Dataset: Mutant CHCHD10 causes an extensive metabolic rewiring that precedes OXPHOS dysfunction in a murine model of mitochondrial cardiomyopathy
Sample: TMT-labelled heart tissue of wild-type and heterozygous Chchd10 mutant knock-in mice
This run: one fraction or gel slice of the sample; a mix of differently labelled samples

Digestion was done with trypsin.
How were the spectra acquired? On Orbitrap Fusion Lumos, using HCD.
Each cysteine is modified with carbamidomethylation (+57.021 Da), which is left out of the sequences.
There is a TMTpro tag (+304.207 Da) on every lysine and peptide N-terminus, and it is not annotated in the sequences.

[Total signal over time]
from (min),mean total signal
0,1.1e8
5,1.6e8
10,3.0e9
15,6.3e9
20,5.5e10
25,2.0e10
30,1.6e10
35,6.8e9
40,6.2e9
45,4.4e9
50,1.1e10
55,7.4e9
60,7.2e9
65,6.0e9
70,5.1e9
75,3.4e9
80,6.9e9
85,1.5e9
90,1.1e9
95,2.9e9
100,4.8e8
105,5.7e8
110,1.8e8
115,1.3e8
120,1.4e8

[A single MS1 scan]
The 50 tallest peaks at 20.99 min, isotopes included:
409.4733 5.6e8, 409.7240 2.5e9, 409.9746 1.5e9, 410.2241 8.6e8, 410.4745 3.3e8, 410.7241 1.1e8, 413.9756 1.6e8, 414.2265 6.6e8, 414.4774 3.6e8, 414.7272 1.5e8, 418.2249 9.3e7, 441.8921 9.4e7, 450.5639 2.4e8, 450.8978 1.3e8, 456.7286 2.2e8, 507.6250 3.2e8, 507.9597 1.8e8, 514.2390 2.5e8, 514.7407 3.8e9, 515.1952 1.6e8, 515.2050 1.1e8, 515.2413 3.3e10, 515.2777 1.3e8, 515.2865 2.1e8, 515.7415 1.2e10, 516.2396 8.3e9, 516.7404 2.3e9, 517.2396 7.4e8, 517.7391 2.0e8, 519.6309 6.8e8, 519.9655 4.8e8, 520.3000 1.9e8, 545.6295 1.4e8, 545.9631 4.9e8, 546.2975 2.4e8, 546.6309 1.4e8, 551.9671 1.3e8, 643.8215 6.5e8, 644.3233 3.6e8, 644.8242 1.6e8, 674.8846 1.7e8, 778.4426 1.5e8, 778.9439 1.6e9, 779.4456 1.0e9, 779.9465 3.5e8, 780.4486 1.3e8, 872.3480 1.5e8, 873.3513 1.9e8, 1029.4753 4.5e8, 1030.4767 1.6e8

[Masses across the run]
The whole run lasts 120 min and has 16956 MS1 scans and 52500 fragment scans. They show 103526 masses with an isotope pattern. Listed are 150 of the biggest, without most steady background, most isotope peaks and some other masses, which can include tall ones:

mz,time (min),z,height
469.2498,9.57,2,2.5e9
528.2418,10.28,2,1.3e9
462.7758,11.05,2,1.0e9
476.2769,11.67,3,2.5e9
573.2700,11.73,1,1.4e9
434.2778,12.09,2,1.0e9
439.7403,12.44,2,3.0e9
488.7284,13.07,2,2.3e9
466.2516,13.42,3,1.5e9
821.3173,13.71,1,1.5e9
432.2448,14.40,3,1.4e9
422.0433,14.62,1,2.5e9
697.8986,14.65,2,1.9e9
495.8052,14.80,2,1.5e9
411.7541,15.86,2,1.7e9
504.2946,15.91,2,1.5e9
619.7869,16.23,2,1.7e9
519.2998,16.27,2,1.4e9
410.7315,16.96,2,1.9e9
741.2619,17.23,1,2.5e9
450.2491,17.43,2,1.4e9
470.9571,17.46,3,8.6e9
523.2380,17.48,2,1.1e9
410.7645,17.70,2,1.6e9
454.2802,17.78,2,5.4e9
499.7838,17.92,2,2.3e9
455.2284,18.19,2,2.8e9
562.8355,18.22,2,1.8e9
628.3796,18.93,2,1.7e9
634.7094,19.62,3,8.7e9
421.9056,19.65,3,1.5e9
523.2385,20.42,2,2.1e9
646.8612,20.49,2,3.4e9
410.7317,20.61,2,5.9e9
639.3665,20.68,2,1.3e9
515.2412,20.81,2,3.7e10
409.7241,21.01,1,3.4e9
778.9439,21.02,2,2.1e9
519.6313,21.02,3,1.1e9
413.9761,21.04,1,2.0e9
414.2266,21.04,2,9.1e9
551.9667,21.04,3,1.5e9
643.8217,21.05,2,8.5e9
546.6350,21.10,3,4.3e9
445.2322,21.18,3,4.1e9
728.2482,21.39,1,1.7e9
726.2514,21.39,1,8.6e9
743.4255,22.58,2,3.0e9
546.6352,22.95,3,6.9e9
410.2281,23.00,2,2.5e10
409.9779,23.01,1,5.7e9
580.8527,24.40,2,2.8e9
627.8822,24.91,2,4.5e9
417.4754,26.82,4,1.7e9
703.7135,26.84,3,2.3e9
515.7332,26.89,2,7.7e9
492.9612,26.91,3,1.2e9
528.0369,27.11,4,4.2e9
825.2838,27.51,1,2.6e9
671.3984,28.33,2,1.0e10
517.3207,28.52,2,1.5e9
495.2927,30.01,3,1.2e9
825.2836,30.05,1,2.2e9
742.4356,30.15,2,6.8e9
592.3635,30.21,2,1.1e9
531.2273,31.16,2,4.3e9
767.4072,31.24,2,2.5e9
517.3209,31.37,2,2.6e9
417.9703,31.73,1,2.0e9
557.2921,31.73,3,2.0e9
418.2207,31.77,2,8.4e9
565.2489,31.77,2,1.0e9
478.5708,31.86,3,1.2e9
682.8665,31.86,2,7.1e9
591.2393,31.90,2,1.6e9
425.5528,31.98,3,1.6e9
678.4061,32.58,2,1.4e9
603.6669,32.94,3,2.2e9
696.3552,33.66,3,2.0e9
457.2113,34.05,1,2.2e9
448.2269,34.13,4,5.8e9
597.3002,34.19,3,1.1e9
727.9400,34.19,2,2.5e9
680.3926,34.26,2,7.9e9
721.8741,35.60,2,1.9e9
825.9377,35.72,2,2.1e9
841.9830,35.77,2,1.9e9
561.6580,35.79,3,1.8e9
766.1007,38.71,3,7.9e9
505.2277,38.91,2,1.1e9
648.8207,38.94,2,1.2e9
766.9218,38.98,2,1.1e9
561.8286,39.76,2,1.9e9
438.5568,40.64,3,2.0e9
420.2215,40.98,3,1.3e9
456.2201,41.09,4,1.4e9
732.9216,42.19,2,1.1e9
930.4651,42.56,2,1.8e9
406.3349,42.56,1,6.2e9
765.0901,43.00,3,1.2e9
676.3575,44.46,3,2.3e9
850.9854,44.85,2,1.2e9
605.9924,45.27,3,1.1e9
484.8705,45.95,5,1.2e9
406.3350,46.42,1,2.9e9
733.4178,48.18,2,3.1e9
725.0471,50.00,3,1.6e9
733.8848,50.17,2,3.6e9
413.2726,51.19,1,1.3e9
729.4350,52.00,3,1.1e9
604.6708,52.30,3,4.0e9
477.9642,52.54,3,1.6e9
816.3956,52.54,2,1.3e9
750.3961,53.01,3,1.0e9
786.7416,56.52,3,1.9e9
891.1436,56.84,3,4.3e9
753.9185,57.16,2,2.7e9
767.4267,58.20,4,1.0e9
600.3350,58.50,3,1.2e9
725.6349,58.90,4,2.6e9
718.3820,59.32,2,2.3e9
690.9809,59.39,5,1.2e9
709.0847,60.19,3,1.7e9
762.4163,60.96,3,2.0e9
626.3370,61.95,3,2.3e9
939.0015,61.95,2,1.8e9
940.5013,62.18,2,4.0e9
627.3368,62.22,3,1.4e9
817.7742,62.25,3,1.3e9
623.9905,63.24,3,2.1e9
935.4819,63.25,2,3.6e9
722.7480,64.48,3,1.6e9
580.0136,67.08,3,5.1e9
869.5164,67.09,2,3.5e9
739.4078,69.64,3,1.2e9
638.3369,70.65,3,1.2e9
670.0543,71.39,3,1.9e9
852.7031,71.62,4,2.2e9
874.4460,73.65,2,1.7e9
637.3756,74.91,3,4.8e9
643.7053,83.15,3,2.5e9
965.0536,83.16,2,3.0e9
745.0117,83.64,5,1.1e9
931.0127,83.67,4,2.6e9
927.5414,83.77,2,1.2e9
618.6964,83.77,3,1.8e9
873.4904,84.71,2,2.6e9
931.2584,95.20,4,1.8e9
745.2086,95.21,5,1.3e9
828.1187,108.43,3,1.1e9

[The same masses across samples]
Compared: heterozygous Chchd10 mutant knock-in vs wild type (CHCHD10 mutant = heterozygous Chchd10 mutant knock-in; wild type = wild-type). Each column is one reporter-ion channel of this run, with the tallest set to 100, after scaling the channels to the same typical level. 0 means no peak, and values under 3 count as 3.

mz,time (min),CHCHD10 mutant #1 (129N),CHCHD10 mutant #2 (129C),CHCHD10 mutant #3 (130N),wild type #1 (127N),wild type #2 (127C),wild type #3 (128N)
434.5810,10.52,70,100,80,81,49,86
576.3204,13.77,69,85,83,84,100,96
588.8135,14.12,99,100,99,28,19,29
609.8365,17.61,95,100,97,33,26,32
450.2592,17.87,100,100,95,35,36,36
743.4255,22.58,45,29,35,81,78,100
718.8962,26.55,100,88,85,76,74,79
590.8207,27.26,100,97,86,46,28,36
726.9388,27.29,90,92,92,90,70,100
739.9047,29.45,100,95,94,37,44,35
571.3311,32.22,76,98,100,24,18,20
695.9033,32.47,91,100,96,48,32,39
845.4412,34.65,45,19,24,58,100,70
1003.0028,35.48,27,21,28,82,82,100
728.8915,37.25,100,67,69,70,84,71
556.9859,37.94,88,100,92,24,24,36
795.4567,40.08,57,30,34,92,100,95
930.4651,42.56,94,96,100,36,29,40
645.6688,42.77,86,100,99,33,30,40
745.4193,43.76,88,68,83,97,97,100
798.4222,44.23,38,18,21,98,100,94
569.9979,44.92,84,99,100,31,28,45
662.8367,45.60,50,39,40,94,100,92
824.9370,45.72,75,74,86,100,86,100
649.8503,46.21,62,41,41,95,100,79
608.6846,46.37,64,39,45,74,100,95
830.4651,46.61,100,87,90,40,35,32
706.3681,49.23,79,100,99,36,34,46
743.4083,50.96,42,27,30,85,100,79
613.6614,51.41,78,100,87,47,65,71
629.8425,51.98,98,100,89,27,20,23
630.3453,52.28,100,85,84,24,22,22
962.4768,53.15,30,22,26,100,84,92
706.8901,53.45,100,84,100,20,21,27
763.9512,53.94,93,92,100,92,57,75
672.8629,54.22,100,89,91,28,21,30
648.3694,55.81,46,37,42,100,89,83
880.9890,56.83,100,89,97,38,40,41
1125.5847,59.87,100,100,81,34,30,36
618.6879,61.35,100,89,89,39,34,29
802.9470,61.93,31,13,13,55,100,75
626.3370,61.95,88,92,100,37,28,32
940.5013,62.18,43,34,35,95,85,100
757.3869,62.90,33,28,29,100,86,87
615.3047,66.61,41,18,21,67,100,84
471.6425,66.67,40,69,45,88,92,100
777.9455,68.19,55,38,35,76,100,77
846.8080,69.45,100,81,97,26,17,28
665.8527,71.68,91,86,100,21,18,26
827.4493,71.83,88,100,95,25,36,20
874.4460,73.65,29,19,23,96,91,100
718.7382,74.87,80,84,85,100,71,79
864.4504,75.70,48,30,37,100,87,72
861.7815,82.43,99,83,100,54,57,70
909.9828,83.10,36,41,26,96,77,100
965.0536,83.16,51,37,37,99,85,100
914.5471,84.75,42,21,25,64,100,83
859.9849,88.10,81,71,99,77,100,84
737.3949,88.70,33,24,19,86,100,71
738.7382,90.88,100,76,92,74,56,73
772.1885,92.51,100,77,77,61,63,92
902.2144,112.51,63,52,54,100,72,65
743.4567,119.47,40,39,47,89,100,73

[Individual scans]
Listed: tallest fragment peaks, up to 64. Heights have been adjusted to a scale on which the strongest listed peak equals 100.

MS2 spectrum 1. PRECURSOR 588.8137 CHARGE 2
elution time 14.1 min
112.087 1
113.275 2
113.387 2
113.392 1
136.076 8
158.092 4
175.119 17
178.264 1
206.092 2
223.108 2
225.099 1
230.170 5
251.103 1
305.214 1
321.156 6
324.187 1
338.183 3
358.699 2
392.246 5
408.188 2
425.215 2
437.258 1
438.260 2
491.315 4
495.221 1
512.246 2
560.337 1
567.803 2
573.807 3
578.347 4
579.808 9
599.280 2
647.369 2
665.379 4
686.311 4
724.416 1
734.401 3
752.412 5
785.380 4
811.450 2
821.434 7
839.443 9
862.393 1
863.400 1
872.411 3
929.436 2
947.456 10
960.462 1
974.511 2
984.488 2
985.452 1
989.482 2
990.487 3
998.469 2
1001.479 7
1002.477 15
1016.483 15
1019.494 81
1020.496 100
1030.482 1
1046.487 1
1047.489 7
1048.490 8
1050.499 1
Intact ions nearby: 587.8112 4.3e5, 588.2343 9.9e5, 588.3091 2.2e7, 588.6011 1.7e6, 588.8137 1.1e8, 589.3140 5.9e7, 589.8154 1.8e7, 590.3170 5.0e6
Fragment ions: y1 = 175.12; y2 = 338.18; y3 = 425.22; y4 = 512.25; y5 = 599.28; y6 = 686.31; y7 = 785.38; b1 = 392.25; b2 = 491.32; b3 = 578.35; b4 = 665.38; b5 = 752.41; b6 = 839.44; y1-NH3 = 158.09; y2-NH3 = 321.16; y3-NH3 = 408.19; y4-NH3 = 495.22; b3-H2O = 560.34; b4-H2O = 647.37; b5-H2O = 734.40; b6-H2O = 821.43; b7-H2O = 984.49; a5 = 724.42; a6 = 811.45; precursor-H2O++ = 579.81; R-NH3 immonium = 112.09; Y immonium = 136.08; cleaved tag = 305.21
Rank 1: SVSSSSYR
Estimated probability: 0.99

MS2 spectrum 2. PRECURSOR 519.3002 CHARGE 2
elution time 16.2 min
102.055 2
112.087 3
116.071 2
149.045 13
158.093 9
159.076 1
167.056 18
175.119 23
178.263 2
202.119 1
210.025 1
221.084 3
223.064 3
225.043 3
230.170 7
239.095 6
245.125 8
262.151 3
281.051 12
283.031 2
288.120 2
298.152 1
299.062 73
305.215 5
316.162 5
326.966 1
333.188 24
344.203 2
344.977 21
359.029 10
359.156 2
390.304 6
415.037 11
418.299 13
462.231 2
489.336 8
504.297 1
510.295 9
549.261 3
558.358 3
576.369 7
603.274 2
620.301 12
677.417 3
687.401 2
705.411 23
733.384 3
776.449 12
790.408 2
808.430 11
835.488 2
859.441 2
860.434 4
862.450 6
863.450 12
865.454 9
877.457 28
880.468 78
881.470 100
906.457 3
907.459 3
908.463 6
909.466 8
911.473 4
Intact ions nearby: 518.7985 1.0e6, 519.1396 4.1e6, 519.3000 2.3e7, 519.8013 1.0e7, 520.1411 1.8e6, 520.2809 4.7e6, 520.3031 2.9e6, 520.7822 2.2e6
Fragment ions: y1 = 175.12; y2 = 262.15; y3 = 333.19; y4 = 462.23; y5 = 549.26; y6 = 620.30; b1 = 418.30; b2 = 489.34; b3 = 576.37; b4 = 705.41; b5 = 776.45; y1-NH3 = 158.09; y2-NH3 = 245.13; y3-NH3 = 316.16; y6-NH3 = 603.27; b3-H2O = 558.36; b4-H2O = 687.40; a1 = 390.30; a4 = 677.42; precursor-H2O++ = 510.30; internal ASE = 288.12; internal ASEA = 359.16; E immonium = 102.06; R-NH3 immonium = 112.09; cleaved tag = 305.22
Rank 1: IASEASR
Estimated probability: 0.99

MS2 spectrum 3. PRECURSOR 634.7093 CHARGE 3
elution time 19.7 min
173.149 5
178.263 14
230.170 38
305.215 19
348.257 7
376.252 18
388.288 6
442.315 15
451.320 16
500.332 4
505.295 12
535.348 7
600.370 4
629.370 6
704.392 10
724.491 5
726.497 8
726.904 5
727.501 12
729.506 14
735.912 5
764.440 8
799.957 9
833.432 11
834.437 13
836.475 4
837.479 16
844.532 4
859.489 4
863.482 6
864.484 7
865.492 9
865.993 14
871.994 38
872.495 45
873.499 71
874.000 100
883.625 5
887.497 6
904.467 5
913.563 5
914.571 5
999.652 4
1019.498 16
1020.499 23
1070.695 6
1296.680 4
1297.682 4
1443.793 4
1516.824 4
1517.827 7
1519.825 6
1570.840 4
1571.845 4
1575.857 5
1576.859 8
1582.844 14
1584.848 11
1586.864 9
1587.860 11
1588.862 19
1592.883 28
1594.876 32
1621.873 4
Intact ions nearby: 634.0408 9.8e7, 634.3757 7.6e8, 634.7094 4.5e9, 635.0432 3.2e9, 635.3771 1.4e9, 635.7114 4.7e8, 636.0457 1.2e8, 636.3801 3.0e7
Fragment ions: y1 = 451.32; y2 = 883.63; y2++ = 442.32; y4++ = 535.35; b1 = 376.25; b2 = 505.30; b4 = 704.39; b5 = 833.43; b6 = 904.47; b7 = 1019.50; a1 = 348.26; cleaved tag = 305.22
Rank 1: AEQAEADKK
Estimated probability: 0.90

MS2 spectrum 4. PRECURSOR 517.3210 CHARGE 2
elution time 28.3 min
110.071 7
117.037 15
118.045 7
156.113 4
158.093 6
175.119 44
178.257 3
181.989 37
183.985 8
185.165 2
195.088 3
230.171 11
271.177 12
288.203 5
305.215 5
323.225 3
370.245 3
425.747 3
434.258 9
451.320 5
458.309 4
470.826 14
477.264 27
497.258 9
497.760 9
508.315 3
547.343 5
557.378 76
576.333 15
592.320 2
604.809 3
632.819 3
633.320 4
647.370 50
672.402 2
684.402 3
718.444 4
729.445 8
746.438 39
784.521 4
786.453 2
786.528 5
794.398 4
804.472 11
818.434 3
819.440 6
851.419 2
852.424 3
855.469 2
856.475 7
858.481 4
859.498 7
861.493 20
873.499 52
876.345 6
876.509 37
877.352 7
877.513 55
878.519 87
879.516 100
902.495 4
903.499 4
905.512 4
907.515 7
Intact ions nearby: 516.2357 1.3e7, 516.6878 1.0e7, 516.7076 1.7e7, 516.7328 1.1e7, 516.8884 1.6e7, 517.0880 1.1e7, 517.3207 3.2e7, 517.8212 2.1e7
Fragment ions: y1 = 175.12; y2 = 288.20; y4 = 458.31; y5 = 557.38; y6 = 672.40; b2 = 477.26; b3 = 576.33; b4 = 647.37; b5 = 746.44; y1-NH3 = 158.09; y2-NH3 = 271.18; y3-NH3 = 370.25; a5 = 718.44; precursor-H2O++ = 508.32; cleaved tag = 305.22
Rank 1: GDVAVIR
Estimated probability: 0.99

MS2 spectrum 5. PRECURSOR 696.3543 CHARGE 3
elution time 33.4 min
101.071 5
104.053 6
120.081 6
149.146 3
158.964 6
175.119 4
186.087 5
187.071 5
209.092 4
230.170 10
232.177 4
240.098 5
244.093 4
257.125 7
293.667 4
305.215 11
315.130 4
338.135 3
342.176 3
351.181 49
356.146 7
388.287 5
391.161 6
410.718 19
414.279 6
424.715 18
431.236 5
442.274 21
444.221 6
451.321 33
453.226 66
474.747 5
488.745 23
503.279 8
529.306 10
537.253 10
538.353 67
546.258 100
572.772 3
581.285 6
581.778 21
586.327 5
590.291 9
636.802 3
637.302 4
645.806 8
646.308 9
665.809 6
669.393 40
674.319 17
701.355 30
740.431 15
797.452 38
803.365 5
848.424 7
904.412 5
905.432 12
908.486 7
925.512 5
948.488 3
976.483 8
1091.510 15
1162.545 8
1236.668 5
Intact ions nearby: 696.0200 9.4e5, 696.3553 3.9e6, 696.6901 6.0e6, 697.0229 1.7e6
Fragment ions: y1 = 451.32; y2 = 538.35; y3 = 669.39; y4 = 740.43; y5 = 797.45; y6 = 925.51; b1 = 442.27; b2 = 529.31; b3 = 586.33; b3++ = 293.67; b4 = 701.36; b4++ = 351.18; b5 = 848.42; b5++ = 424.72; b6++ = 453.23; b7 = 976.48; b7++ = 488.75; b8 = 1091.51; b8++ = 546.26; b9 = 1162.55; b9++ = 581.78; b10++ = 645.81; b11++ = 674.32; y6-NH3 = 908.49; b4-H2O++ = 342.18; b6-H2O++ = 444.22; b8-H2O++ = 537.25; b9-H2O++ = 572.77; b10-H2O++ = 636.80; b11-NH3++ = 665.81; a1 = 414.28; a7 = 948.49; internal QG = 186.09; internal AD = 187.07; internal GAD = 244.09; internal AQG = 257.13; internal DAQ = 315.13; internal DFGA = 391.16; Q immonium = 101.07; M immonium = 104.05; F immonium = 120.08; cleaved tag = 305.22; b10-H2O++ isotope = 637.30; b10++ isotope = 646.31
Rank 1: HSGDFGADAQGAMSK
Estimated probability: 0.99

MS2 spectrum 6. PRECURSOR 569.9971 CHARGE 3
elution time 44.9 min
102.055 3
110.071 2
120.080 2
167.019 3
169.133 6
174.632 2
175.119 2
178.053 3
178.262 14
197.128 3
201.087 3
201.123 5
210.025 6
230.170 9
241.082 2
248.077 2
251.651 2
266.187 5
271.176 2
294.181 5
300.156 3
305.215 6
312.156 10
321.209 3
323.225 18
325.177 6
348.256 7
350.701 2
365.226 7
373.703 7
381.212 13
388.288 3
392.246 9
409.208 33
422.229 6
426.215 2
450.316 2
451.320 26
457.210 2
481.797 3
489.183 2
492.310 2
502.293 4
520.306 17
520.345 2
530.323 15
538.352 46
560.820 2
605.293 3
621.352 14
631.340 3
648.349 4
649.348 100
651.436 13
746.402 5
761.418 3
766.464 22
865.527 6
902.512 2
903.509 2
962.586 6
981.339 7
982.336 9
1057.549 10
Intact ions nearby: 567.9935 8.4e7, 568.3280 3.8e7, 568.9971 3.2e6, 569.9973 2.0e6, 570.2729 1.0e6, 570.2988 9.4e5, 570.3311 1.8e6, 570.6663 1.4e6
Fragment ions: y1 = 451.32; y2 = 538.35; y3 = 651.44; y4 = 766.46; y5 = 865.53; y6 = 962.59; y6++ = 481.80; y7++ = 530.32; b1 = 392.25; b2 = 520.31; b3 = 649.35; b4 = 746.40; b7 = 1057.55; y2-H2O = 520.35; b2-H2O = 502.29; b3-H2O = 631.34; a2 = 492.31; a3 = 621.35; internal PV-CO = 169.13; internal PV = 197.13; internal LS = 201.12; internal PPV = 294.18; internal PVD = 312.16; internal PPVD = 409.21; E immonium = 102.06; cleaved tag = 305.22
Rank 1: SQEPPVDLSK
Estimated probability: 0.99

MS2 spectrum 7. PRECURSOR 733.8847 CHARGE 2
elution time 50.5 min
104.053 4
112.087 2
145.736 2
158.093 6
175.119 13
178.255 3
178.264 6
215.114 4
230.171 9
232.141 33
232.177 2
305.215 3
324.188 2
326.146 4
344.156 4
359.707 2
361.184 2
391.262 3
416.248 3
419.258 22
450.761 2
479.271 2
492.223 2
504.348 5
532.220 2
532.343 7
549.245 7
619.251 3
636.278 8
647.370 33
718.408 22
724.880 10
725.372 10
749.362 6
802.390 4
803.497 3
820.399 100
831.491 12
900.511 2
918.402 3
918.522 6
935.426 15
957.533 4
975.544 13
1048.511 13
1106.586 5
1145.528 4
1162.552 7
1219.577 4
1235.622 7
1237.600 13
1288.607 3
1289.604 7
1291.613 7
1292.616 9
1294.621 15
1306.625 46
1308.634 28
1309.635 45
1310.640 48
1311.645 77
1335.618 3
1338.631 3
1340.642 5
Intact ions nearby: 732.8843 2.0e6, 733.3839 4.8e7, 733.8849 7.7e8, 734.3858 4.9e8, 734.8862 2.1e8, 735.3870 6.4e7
Fragment ions: y1 = 175.12; y2 = 232.14; y3 = 361.18; y4 = 492.22; y5 = 549.25; y6 = 636.28; y7 = 749.36; y8 = 820.40; y9 = 935.43; y10 = 1048.51; b1 = 419.26; b2 = 532.34; b3 = 647.37; b4 = 718.41; b5 = 831.49; b6 = 918.52; b7 = 975.54; b8 = 1106.59; b9 = 1235.62; y1-NH3 = 158.09; y2-NH3 = 215.11; y3-NH3 = 344.16; y5-NH3 = 532.22; y6-NH3 = 619.25; y8-H2O = 802.39; y9-NH3 = 918.40; b6-H2O = 900.51; b7-H2O = 957.53; a1 = 391.26; a2 = 504.35; a5 = 803.50; precursor-H2O++ = 724.88; precursor-NH3++ = 725.37; M immonium = 104.05; R-NH3 immonium = 112.09; cleaved tag = 305.22
Rank 1: NIDALSGMEGR
Estimated probability: 0.99

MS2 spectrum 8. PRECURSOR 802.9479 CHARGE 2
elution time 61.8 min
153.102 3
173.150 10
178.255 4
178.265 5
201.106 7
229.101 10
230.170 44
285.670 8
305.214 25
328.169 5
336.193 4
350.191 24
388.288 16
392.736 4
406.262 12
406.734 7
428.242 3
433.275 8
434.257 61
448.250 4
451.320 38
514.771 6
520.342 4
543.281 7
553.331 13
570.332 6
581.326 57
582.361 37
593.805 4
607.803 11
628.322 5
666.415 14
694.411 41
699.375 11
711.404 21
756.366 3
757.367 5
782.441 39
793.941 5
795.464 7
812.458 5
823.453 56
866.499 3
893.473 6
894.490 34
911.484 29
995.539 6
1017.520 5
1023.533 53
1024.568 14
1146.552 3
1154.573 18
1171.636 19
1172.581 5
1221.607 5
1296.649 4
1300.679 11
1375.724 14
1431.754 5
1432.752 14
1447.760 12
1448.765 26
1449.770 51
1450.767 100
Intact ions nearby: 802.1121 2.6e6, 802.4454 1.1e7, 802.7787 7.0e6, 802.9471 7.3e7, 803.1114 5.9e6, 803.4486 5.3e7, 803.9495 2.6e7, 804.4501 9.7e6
Fragment ions: y1 = 451.32; y2 = 582.36; y3 = 711.40; y4 = 782.44; y5 = 911.48; y6 = 1024.57; y7 = 1171.64; b1 = 434.26; b2 = 581.33; b3 = 694.41; b4 = 823.45; b5 = 894.49; b6 = 1023.53; b7 = 1154.57; y5-H2O = 893.47; a1 = 406.26; a2 = 553.33; a3 = 666.42; a5 = 866.50; a6 = 995.54; precursor-H2O++ = 793.94; cleaved tag = 305.21
Rank 1: EFIEAEMK
Estimated probability: 0.99

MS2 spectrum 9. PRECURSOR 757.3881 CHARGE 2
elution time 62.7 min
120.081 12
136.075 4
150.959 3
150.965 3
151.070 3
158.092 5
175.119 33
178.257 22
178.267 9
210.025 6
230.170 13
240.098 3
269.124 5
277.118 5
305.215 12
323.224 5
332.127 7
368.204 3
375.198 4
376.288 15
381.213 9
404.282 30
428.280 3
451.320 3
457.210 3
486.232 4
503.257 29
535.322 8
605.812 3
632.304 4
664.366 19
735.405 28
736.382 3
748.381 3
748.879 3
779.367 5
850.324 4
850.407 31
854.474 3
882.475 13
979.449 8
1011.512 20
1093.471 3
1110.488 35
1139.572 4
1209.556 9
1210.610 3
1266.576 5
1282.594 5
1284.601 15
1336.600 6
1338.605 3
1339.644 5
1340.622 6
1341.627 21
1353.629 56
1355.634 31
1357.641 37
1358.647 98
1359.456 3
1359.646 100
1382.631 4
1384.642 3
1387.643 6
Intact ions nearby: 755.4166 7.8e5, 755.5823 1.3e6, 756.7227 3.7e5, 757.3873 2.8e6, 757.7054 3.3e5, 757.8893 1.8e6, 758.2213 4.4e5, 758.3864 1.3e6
Fragment ions: y1 = 175.12; y3 = 375.20; y4 = 503.26; y5 = 632.30; y6 = 779.37; y7 = 850.41; y8 = 979.45; y9 = 1110.49; b1 = 404.28; b2 = 535.32; b3 = 664.37; b4 = 735.41; b5 = 882.48; b6 = 1011.51; b7 = 1139.57; b8 = 1210.61; b9 = 1339.64; y1-NH3 = 158.09; y4-NH3 = 486.23; y9-NH3 = 1093.47; a1 = 376.29; a5 = 854.47; precursor-H2O++ = 748.38; precursor-NH3++ = 748.88; internal MEA = 332.13; F immonium = 120.08; cleaved tag = 305.22
Rank 1: VMEAFEQAER
Estimated probability: 0.99

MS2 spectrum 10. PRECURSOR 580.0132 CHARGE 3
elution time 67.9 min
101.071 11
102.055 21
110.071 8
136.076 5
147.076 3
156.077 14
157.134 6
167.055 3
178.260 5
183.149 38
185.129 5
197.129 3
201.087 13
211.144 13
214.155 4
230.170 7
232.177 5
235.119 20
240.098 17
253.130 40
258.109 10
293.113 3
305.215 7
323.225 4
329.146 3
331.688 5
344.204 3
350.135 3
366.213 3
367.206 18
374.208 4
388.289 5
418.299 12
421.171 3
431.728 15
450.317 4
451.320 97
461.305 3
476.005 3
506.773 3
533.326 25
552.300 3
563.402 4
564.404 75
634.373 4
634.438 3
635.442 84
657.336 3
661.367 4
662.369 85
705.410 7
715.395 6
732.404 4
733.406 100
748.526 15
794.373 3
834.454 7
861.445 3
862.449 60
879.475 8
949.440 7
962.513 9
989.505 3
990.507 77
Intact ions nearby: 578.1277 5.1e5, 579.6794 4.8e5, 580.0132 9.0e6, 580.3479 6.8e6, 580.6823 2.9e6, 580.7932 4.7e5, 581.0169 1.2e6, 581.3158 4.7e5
Fragment ions: y1 = 451.32; y2 = 564.40; y3 = 635.44; y4 = 748.53; b1 = 418.30; b2 = 533.33; b3 = 662.37; b4 = 733.41; b5 = 862.45; b6 = 990.51; b4-H2O = 715.40; a3 = 634.37; a4 = 705.41; a5 = 834.45; a6 = 962.51; internal LA-CO = 157.13; internal LA = 185.13; internal EA = 201.09; internal EQ-H2O = 240.10; internal EQ = 258.11; internal AEQ = 329.15; Q immonium = 101.07; E immonium = 102.06; cleaved tag = 305.22
Rank 1: LDEAEQLALK
Estimated probability: 0.50
Competing matches: LDEAEQIALK (0.50)

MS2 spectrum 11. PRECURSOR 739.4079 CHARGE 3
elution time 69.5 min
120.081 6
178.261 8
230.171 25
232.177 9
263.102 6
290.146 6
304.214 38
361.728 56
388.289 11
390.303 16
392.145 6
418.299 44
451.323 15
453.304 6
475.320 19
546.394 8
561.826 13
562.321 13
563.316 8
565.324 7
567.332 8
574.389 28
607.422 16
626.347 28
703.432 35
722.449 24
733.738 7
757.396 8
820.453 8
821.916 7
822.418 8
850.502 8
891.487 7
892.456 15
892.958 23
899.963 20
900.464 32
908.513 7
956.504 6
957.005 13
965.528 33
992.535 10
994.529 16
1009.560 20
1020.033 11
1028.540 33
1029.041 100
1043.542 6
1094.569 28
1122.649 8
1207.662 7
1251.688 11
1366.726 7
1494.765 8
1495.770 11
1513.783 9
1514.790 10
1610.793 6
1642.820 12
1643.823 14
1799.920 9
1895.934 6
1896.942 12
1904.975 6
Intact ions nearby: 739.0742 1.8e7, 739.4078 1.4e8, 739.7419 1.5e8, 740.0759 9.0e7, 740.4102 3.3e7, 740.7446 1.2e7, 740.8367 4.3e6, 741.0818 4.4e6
Fragment ions: y1 = 451.32; y2 = 607.42; y2++ = 304.21; y3 = 722.45; y3++ = 361.73; y5 = 908.51; y6 = 1009.56; y7 = 1122.65; y7++ = 561.83; y8 = 1251.69; y8++ = 626.35; y9 = 1366.73; y10 = 1513.78; y10++ = 757.40; y11 = 1642.82; y11++ = 821.92; y13++ = 899.96; b1 = 418.30; b2 = 475.32; b3 = 574.39; b4 = 703.43; b5 = 850.50; b6 = 965.53; b7 = 1094.57; b8 = 1207.66; b11 = 1494.77; y4-NH3 = 820.45; y5-NH3 = 891.49; y6-NH3 = 992.54; y10-H2O = 1495.77; a1 = 390.30; a3 = 546.39; precursor-NH3+++ = 733.74; internal FD = 263.10; internal EFD = 392.15; F immonium = 120.08; y11++ isotope = 822.42; y13++ isotope = 900.46; y10 isotope = 1514.79; y11 isotope = 1643.82
Rank 1: LGVEFDEITADDRK
Estimated probability: 0.99

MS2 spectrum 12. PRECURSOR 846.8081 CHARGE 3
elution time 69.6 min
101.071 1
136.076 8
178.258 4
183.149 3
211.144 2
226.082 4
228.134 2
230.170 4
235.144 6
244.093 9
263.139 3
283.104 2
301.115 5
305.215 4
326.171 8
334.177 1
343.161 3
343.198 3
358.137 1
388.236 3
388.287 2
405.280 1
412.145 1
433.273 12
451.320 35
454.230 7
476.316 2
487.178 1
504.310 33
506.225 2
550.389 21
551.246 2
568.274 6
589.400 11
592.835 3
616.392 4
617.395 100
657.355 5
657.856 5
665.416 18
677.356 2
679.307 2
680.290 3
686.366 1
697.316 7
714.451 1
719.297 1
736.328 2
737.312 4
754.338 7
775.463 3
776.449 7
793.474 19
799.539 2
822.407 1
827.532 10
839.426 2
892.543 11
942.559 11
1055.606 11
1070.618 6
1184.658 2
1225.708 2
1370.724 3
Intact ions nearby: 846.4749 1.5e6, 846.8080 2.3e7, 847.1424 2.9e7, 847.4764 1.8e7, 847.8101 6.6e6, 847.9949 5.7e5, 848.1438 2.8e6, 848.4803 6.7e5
Fragment ions: y1 = 451.32; y2 = 550.39; y3 = 665.42; y4 = 793.47; y5 = 892.54; y6 = 1055.61; y8 = 1225.71; b1 = 433.27; b2 = 504.31; b3 = 617.40; b4 = 714.45; b5 = 827.53; b6 = 942.56; b7 = 1070.62; b8 = 1184.66; b10 = 1370.72; y4-H2O = 775.46; y4-NH3 = 776.45; y4-H2O++ = 388.24; a1 = 405.28; a2 = 476.32; a3 = 589.40; a5 = 799.54; internal IP-CO = 183.15; internal IP = 211.14; internal VQ = 228.13; internal YV-CO = 235.14; internal DQ = 244.09; internal YV = 263.14; internal NEG-H2O = 283.10; internal NEG = 301.12; internal PLD = 326.17; internal GIY = 334.18; internal VQD = 343.16; internal DQN = 358.14; internal PLDQ = 454.23; internal DQNE = 487.18; internal YVQD = 506.23; internal PLDQN = 568.27; internal PLDQNE = 697.32; Q immonium = 101.07; Y immonium = 136.08; cleaved tag = 305.22
Rank 1: QAIPLDQNEGIYVQDVK
Estimated probability: 0.99

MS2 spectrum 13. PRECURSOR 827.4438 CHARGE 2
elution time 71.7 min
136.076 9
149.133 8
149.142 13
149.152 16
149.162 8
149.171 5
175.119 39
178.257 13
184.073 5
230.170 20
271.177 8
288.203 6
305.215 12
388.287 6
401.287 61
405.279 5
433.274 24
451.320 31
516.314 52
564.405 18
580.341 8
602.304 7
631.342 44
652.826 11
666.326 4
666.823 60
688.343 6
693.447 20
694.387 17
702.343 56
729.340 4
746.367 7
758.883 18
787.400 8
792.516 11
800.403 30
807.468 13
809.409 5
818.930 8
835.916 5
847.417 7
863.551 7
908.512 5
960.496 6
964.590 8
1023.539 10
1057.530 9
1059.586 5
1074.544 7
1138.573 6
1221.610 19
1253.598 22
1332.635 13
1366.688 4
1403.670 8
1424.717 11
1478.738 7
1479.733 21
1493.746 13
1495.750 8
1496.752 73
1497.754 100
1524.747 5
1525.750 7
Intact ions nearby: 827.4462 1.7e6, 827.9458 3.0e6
Fragment ions: y1 = 175.12; y2 = 288.20; y3 = 401.29; y4 = 516.31; y5 = 631.34; y6 = 746.37; y7 = 847.42; y8 = 960.50; y9 = 1074.54; y10 = 1221.61; b1 = 433.27; b2 = 580.34; b3 = 694.39; b4 = 807.47; b5 = 908.51; b6 = 1023.54; b7 = 1138.57; b8 = 1253.60; b9 = 1366.69; y2-NH3 = 271.18; y6-NH3 = 729.34; y10-H2O++ = 602.30; a1 = 405.28; precursor-NH3++ = 818.93; cleaved tag = 305.22
Rank 1: QFNLTDDDLLR
Estimated probability: 0.99

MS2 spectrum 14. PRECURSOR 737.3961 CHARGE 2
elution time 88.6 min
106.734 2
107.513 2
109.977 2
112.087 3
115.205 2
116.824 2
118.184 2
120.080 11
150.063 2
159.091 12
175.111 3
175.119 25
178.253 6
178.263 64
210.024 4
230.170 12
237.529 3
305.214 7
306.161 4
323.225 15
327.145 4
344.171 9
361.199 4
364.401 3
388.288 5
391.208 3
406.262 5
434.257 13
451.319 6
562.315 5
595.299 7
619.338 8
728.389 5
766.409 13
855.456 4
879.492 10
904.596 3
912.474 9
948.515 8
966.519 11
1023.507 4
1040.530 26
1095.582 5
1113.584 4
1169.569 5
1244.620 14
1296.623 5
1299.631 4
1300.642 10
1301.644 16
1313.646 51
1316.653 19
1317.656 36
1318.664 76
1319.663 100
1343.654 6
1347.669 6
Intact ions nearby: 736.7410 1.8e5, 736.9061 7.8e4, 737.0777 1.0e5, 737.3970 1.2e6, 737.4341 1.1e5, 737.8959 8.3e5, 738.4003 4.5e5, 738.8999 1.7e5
Fragment ions: y1 = 175.12; y2 = 361.20; y4 = 595.30; y6 = 855.46; y7 = 912.47; y8 = 1040.53; b1 = 434.26; b2 = 562.32; b3 = 619.34; b4 = 766.41; b5 = 879.49; b6 = 966.52; b7 = 1113.58; y2-NH3 = 344.17; y8-NH3 = 1023.51; b6-H2O = 948.52; b7-H2O = 1095.58; a1 = 406.26; precursor-H2O++ = 728.39; R-NH3 immonium = 112.09; F immonium = 120.08; W immonium = 159.09; cleaved tag = 305.21
Rank 1: EQGFLSFWR
Estimated probability: 0.99

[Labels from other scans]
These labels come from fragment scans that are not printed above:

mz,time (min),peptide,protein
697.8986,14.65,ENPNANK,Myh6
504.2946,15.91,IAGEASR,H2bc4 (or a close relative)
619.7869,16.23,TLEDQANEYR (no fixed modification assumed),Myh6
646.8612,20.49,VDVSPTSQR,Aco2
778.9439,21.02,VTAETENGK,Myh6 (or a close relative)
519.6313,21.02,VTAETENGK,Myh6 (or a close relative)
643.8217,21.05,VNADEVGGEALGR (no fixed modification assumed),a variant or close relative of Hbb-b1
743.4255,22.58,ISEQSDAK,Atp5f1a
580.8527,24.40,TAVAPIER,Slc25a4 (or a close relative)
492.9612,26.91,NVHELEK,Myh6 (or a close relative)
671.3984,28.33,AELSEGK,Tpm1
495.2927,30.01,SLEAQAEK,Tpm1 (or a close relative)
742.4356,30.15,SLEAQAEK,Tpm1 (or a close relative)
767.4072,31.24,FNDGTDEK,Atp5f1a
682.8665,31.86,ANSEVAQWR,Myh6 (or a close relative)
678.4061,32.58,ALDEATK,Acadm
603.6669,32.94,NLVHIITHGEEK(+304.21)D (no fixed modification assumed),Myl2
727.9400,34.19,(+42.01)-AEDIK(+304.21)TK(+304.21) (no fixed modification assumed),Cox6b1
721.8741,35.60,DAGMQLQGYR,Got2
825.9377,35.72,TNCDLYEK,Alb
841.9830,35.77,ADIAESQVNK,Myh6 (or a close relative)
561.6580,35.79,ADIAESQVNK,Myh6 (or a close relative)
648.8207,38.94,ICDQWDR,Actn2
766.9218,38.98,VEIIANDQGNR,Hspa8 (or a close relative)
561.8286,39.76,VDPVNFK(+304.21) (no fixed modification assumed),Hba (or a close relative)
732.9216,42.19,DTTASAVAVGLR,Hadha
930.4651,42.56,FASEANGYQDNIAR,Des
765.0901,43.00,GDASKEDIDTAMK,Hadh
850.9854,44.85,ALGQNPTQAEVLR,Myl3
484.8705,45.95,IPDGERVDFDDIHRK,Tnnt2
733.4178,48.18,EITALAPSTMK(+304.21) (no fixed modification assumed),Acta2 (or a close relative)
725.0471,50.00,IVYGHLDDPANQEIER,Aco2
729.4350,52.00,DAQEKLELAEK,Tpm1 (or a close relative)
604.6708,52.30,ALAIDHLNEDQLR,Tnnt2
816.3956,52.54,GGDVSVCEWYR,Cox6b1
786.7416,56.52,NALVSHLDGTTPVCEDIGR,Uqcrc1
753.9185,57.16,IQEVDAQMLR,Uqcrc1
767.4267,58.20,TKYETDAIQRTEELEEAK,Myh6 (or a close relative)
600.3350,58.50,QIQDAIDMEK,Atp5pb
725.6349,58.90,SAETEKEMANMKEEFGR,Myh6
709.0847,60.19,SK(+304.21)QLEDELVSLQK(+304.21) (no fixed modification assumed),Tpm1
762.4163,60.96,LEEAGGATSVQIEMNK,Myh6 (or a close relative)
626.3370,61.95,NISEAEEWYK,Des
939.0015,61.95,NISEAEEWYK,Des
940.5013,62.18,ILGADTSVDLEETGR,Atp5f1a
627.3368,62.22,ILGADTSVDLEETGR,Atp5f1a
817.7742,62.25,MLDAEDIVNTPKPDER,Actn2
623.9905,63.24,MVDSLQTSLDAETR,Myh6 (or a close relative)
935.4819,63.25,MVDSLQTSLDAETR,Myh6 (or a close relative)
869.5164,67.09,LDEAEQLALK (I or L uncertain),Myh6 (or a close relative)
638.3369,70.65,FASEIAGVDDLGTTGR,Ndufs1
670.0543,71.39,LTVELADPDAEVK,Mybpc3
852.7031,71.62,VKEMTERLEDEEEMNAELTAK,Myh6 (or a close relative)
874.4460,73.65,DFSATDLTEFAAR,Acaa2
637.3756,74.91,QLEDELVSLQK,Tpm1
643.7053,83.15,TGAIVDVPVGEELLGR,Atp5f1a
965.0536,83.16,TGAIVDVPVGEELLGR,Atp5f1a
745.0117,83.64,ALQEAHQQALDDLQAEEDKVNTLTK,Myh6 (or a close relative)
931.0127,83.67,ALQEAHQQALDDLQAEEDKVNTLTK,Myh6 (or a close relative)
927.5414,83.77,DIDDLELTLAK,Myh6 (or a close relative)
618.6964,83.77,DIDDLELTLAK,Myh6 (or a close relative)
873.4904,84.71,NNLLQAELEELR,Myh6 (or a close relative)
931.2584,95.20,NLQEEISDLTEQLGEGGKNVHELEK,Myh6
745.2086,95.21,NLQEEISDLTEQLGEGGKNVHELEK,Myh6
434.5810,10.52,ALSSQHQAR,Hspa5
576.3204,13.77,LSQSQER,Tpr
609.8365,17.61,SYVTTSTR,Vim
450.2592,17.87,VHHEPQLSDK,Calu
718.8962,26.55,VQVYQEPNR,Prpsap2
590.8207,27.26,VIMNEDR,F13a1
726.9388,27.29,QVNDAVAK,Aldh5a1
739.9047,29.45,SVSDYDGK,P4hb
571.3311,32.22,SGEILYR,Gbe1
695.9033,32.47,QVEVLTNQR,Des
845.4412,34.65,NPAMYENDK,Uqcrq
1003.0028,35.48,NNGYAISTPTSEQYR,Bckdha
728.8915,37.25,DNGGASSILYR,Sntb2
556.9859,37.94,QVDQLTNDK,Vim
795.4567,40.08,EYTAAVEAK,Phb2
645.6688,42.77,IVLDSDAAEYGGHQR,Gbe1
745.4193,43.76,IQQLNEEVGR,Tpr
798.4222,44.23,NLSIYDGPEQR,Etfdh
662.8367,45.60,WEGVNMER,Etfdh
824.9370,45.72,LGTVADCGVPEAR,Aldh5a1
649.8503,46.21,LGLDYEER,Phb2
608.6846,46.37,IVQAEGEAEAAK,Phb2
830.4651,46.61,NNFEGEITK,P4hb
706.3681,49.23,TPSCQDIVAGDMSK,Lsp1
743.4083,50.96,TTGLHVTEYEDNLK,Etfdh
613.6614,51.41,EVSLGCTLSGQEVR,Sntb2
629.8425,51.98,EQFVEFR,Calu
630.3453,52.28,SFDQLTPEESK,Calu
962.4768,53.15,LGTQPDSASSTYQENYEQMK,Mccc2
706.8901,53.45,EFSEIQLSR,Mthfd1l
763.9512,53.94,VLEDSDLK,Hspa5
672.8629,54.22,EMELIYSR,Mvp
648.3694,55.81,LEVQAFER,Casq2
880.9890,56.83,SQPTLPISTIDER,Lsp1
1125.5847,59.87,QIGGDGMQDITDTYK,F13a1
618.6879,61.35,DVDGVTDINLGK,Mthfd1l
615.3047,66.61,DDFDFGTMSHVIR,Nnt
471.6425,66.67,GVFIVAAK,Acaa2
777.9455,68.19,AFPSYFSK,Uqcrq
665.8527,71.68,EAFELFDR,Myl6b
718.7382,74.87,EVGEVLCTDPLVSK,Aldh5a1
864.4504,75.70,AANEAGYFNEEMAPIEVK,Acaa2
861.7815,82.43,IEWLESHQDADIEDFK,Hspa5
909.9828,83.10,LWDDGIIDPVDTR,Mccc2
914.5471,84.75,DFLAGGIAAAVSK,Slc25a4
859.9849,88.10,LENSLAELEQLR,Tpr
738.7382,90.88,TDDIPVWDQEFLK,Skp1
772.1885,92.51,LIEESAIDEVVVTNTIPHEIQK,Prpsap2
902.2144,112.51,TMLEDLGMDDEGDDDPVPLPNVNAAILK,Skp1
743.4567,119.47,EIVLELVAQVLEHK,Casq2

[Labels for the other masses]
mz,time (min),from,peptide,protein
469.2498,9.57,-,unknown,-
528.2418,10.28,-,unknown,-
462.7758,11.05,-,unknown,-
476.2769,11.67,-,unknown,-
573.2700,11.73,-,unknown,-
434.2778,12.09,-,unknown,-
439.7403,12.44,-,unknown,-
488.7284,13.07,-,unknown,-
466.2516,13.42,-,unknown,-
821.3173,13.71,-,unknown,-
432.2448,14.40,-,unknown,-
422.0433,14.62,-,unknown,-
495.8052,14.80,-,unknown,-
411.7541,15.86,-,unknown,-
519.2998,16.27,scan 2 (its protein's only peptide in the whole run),IASEASR,H2bc7 (or a close relative) (rests on one peptide)
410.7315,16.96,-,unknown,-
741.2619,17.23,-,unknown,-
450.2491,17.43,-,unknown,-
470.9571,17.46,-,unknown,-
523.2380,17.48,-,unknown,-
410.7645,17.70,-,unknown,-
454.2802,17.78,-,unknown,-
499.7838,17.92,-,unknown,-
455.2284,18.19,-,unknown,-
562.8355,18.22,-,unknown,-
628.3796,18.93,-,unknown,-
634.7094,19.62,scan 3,AEQAEADKK,Tpm1 (or a close relative)
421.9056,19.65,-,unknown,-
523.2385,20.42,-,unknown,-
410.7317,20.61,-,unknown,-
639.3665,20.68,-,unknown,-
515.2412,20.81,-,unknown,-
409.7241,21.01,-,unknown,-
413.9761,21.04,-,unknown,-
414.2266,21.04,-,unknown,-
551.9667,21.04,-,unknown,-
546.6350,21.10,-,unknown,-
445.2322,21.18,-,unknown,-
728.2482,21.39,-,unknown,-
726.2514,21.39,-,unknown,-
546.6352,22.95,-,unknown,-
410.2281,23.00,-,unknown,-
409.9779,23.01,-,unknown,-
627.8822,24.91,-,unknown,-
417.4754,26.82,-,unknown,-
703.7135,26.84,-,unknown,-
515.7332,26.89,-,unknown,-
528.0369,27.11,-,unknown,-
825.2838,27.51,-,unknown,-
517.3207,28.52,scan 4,GDVAVIR,Hadha
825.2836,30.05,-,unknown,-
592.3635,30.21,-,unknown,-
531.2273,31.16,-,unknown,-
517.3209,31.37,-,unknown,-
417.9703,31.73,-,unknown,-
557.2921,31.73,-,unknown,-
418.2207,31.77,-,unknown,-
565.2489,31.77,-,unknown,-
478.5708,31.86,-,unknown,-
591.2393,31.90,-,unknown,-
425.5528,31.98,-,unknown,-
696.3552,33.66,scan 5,HSGDFGADAQGAMSK,Mb
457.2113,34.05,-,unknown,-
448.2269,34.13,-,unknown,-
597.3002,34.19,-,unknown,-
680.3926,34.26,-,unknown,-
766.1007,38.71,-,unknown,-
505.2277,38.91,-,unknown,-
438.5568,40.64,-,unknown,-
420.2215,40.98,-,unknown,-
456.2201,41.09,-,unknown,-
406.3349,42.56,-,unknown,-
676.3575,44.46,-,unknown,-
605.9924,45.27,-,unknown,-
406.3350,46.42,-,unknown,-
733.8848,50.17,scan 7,NIDALSGMEGR,Tnni3
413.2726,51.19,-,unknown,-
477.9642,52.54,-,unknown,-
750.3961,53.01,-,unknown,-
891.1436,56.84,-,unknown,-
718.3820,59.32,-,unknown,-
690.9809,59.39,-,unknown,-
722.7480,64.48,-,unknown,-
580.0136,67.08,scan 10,LDEAEQLALK (I or L uncertain),Myh6 (or a close relative)
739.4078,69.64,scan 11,LGVEFDEITADDRK,Fabp4
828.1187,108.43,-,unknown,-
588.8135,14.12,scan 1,SVSSSSYR,Vim
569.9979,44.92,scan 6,SQEPPVDLSK,Myl6b
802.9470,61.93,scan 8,EFIEAEMK,Nnt
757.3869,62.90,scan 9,VMEAFEQAER,Bckdha
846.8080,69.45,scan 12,QAIPLDQNEGIYVQDVK,Mvp
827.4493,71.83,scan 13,QFNLTDDDLLR,Gbe1
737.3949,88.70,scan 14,EQGFLSFWR,Slc25a4

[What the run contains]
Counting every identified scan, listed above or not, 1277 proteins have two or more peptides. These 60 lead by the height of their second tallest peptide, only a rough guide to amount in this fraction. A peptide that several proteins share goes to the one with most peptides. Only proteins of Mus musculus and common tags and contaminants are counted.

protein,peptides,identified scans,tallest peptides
"Tropomyosin alpha-1 chain (Tpm1, P58771)",37,113,1.0e10 8.7e9 6.8e9
"Myosin-6 (Myh6, Q02566)",179,665,7.1e9 5.1e9 3.6e9
"Actin, aortic smooth muscle (Acta2, P62737) (or a close relative)",31,104,9.7e9 3.1e9 7.7e8
"ATP synthase F(1) complex subunit alpha, mitochondrial (Atp5f1a, Q03265)",35,81,4.0e9 3.0e9 3.0e9
"Cytochrome b-c1 complex subunit 1, mitochondrial (Uqcrc1, Q9CZ13)",11,35,2.7e9 1.9e9 4.8e8
"Desmin (Des, P31001)",33,79,2.3e9 1.8e9 5.5e8
"Aconitate hydratase, mitochondrial (Aco2, Q99KI0)",26,38,3.4e9 1.6e9 3.6e8
"ATP synthase F(1) complex catalytic subunit beta, mitochondrial (Atp5f1b, P56480)",30,107,6.8e9 1.4e9 9.6e8
"Cytochrome c oxidase subunit 6B1 (Cox6b1, P56391)",9,17,2.5e9 1.3e9 2.5e8
"Alpha-actinin-2 (Actn2, Q9JI91)",39,95,1.3e9 1.2e9 9.0e8
"Myosin light chain 3 (Myl3, P09542)",19,57,1.4e9 1.2e9 1.6e8
"Troponin T, cardiac muscle (Tnnt2, P50752)",18,47,4.0e9 1.2e9 6.2e8
"Trifunctional enzyme subunit alpha, mitochondrial (Hadha, Q8BMS1)",22,34,1.5e9 1.1e9 5.9e8
"Myosin-binding protein C, cardiac-type (Mybpc3, O70468)",46,104,1.9e9 9.6e8 4.3e8
"Isocitrate dehydrogenase [NADP], mitochondrial (Idh2, P54071)",16,35,1.0e9 9.0e8 3.7e8
"Heat shock cognate 71 kDa protein (Hspa8, P63017)",20,38,1.1e9 8.9e8 6.3e8
"Electron transfer flavoprotein subunit alpha, mitochondrial (Etfa, Q99LC5)",7,22,9.9e8 8.6e8 1.4e8
"Medium-chain specific acyl-CoA dehydrogenase, mitochondrial (Acadm, P45952)",15,29,1.4e9 6.6e8 5.6e8
"Myoglobin (Mb, P04247)",10,34,2.0e9 6.5e8 4.8e8
"NADH-ubiquinone oxidoreductase 75 kDa subunit, mitochondrial (Ndufs1, Q91VD9)",21,39,1.2e9 5.9e8 2.3e8
"Malate dehydrogenase, mitochondrial (Mdh2, P08249)",14,32,5.9e8 5.5e8 3.8e8
"3-ketoacyl-CoA thiolase, mitochondrial (Acaa2, Q8BWT1)",16,41,1.7e9 5.1e8 2.2e8
"Aspartate aminotransferase, mitochondrial (Got2, P05202)",10,29,1.9e9 5.1e8 1.4e8
"Histone H2B type 1-C/E/G (H2bc4, Q6ZWY9) (or a close relative)",5,9,1.5e9 4.9e8 4.2e6
"Myosin regulatory light chain 2, ventricular/cardiac muscle isoform (Myl2, P51667)",23,75,2.2e9 4.8e8 4.7e8
"Carnitine O-palmitoyltransferase 1, muscle isoform (Cpt1b, Q924X2)",6,8,4.4e8 4.2e8 4.5e6
"Albumin (Alb, P07724)",34,75,2.1e9 4.0e8 3.5e8
"MICOS complex subunit Mic60 (Immt, Q8CAQ8)",23,39,4.1e8 3.6e8 2.4e8
"Fructose-bisphosphate aldolase A (Aldoa, P05064)",15,26,8.4e8 3.2e8 3.0e8
"Creatine kinase S-type, mitochondrial (Ckmt2, Q6P8J7)",21,38,4.6e9 3.1e8 3.0e8
"Succinate--CoA ligase [ADP-forming] subunit beta, mitochondrial (Sucla2, Q9Z2I9)",9,20,5.7e8 3.0e8 6.3e7
"Mitochondrial 2-oxoglutarate/malate carrier protein (Slc25a11, Q9CR62)",8,12,5.1e8 3.0e8 2.4e8
"Troponin I, cardiac muscle (Tnni3, P48787)",11,35,3.6e9 2.8e8 2.4e8
"ATP synthase peripheral stalk subunit b, mitochondrial (Atp5pb, Q9CQQ7)",8,27,1.2e9 2.8e8 1.3e8
"Vimentin (Vim, P20152)",23,31,4.2e8 2.5e8 2.2e8
"Apolipoprotein A-I (Apoa1, Q00623)",11,20,5.1e8 2.4e8 2.1e8
"Hemoglobin subunit beta-1 (Hbb-b1, P02088)",18,41,8.5e9 2.3e8 6.1e7
"Elongation factor Tu, mitochondrial (Tufm, Q8BFR5)",8,17,3.3e8 2.3e8 6.3e7
"Dihydrolipoyl dehydrogenase, mitochondrial (Dld, O08749)",12,15,9.1e8 2.2e8 1.3e8
"Citramalyl-CoA lyase, mitochondrial (Clybl, Q8R4N0)",7,12,3.7e8 2.2e8 7.9e7
"60 kDa heat shock protein, mitochondrial (Hspd1, P63038)",19,33,4.2e8 2.0e8 7.1e7
"NAD(P) transhydrogenase, mitochondrial (Nnt, Q61941)",14,33,3.8e8 2.0e8 5.2e7
"Enoyl-CoA hydratase, mitochondrial (Echs1, Q8BH95)",9,17,4.7e8 2.0e8 4.7e7
"Alpha-crystallin B chain (Cryab, P23927)",18,28,1.9e8 1.9e8 1.7e8
"Stress-70 protein, mitochondrial (Hspa9, P38647)",24,49,2.8e8 1.8e8 1.3e8
"Prohibitin-2 (Phb2, O35129)",6,9,2.1e8 1.8e8 6.7e7
"Citrate synthase, mitochondrial (Cs, Q9CZU6)",14,23,8.8e8 1.7e8 9.8e7
"Beta-enolase (Eno3, P21550)",12,17,5.7e8 1.7e8 3.0e7
"Short-chain specific acyl-CoA dehydrogenase, mitochondrial (Acads, Q07417)",8,14,2.8e8 1.6e8 5.0e7
"Cytochrome b-c1 complex subunit Rieske, mitochondrial (Uqcrfs1, Q9CR68)",10,13,1.8e8 1.6e8 2.9e7
"Dihydropyrimidinase-related protein 2 (Dpysl2, O08553)",5,9,1.6e8 1.6e8 2.8e7
"Creatine kinase M-type (Ckm, P07310)",11,17,3.0e8 1.5e8 2.9e7
"NADH dehydrogenase [ubiquinone] flavoprotein 2, mitochondrial (Ndufv2, Q9D6J6)",3,7,2.9e8 1.5e8 0
"Spectrin alpha chain, non-erythrocytic 1 (Sptan1, P16546)",37,55,2.2e8 1.4e8 1.4e8
"MICOS complex subunit Mic19 (Chchd3, Q9CRB9)",13,19,8.7e8 1.4e8 6.9e7
"Catalase (Cat, P24270)",6,9,2.1e8 1.4e8 5.0e7
"Glutamine amidotransferase-like class 1 domain-containing protein 3, mitochondrial (Gatd3, Q9D172)",6,9,5.2e8 1.4e8 3.2e6
"Acyl-Coenzyme A dehydrogenase family, member 12 (Acad12, D3Z7X0)",4,6,1.9e8 1.4e8 6.1e6
"Mitofusin-1 (Mfn1, Q811U4)",2,2,2.7e8 1.4e8
"Transitional endoplasmic reticulum ATPase (Vcp, Q01853)",15,36,5.8e8 1.3e8 9.8e7

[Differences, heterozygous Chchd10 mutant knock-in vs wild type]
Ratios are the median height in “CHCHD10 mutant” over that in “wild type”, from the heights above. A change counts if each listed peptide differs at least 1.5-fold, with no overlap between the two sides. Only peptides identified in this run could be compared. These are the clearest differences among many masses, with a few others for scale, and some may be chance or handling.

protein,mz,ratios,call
"Calumenin (Calu, O35887)","629.8425, 630.3453, 450.2592","4.3, 3.9, 2.8",more in CHCHD10 mutant
"1,4-alpha-glucan-branching enzyme (Gbe1, Q9D6Y9)","827.4493, 645.6688, 571.3311","3.8, 3, 4.9",more in CHCHD10 mutant
"Myosin light chain 6B (Myl6b, Q8CI43)","569.9979, 665.8527","3.2, 4.3",more in CHCHD10 mutant
"Monofunctional C1-tetrahydrofolate synthase, mitochondrial (Mthfd1l, Q3V3R1)","706.8901, 618.6879","4.8, 2.6",more in CHCHD10 mutant
"Vimentin (Vim, P20152)","588.8135, 556.9859, 609.8365","3.5, 3.8, 3",more in CHCHD10 mutant
"Major vault protein (Mvp, Q9EQK5)","846.8080, 672.8629","3.7, 3.2",more in CHCHD10 mutant
"Coagulation factor XIII A chain (F13a1, Q8BH61)","590.8207, 1125.5847","2.7, 2.9",more in CHCHD10 mutant
"Desmin (Des, P31001)","626.3370, 930.4651, 695.9033","2.9, 2.7, 2.5",more in CHCHD10 mutant
"Lymphocyte-specific protein 1 (Lsp1, P19973)","706.3681, 880.9890","2.8, 2.4",more in CHCHD10 mutant
"Protein disulfide-isomerase (P4hb, P09103)","739.9047, 830.4651","2.6, 2.6",more in CHCHD10 mutant
"Endoplasmic reticulum chaperone BiP (Hspa5, P20029)","763.9512, 861.7815, 434.5810","1.2, 1.7, 0.99",not clearly different
"Phosphoribosyl pyrophosphate synthase-associated protein 2 (Prpsap2, Q8R574)","772.1885, 718.8962","1.2, 1.2",not clearly different
"Beta-2-syntrophin (Sntb2, Q61235)","728.8915, 613.6614","0.97, 1.3",not clearly different
"Succinate-semialdehyde dehydrogenase, mitochondrial (Aldh5a1, Q8BWF0)","726.9388, 824.9370, 718.7382","1, 0.75, 1.1",not clearly different
"S-phase kinase-associated protein 1 (Skp1, Q9WTX5)","738.7382, 902.2144","1.3, 0.75",not clearly different
"Nucleoprotein TPR (Tpr, F6ZDS4)","859.9849, 745.4193, 576.3204","0.96, 0.86, 0.86",not clearly different
"Calsequestrin-2 (Casq2, O09161)","648.3694, 743.4567","0.47, 0.45",less in CHCHD10 mutant
"Prohibitin-2 (Phb2, O35129)","608.6846, 649.8503, 795.4567","0.47, 0.43, 0.36",less in CHCHD10 mutant
"3-ketoacyl-CoA thiolase, mitochondrial (Acaa2, Q8BWT1)","874.4460, 864.4504, 471.6425","0.24, 0.43, 0.49",less in CHCHD10 mutant
"Cytochrome b-c1 complex subunit 8 (Uqcrq, Q9CQ69)","845.4412, 777.9455","0.34, 0.49",less in CHCHD10 mutant
"ATP synthase F(1) complex subunit alpha, mitochondrial (Atp5f1a, Q03265)","940.5013, 965.0536, 743.4255","0.37, 0.37, 0.43",less in CHCHD10 mutant
"Electron transfer flavoprotein-ubiquinone oxidoreductase, mitochondrial (Etfdh, Q921G7)","798.4222, 743.4083, 662.8367","0.21, 0.35, 0.43",less in CHCHD10 mutant
"2-oxoisovalerate dehydrogenase subunit alpha, mitochondrial (Bckdha, P50136)","757.3869, 1003.0028","0.33, 0.33",less in CHCHD10 mutant
"Methylcrotonoyl-CoA carboxylase beta chain, mitochondrial (Mccc2, Q3ULD5)","909.9828, 962.4768","0.38, 0.28",less in CHCHD10 mutant
"ADP/ATP translocase 1 (Slc25a4, P48962)","737.3949, 914.5471","0.28, 0.3",less in CHCHD10 mutant
"NAD(P) transhydrogenase, mitochondrial (Nnt, Q61941)","802.9470, 615.3047","0.17, 0.25",less in CHCHD10 mutant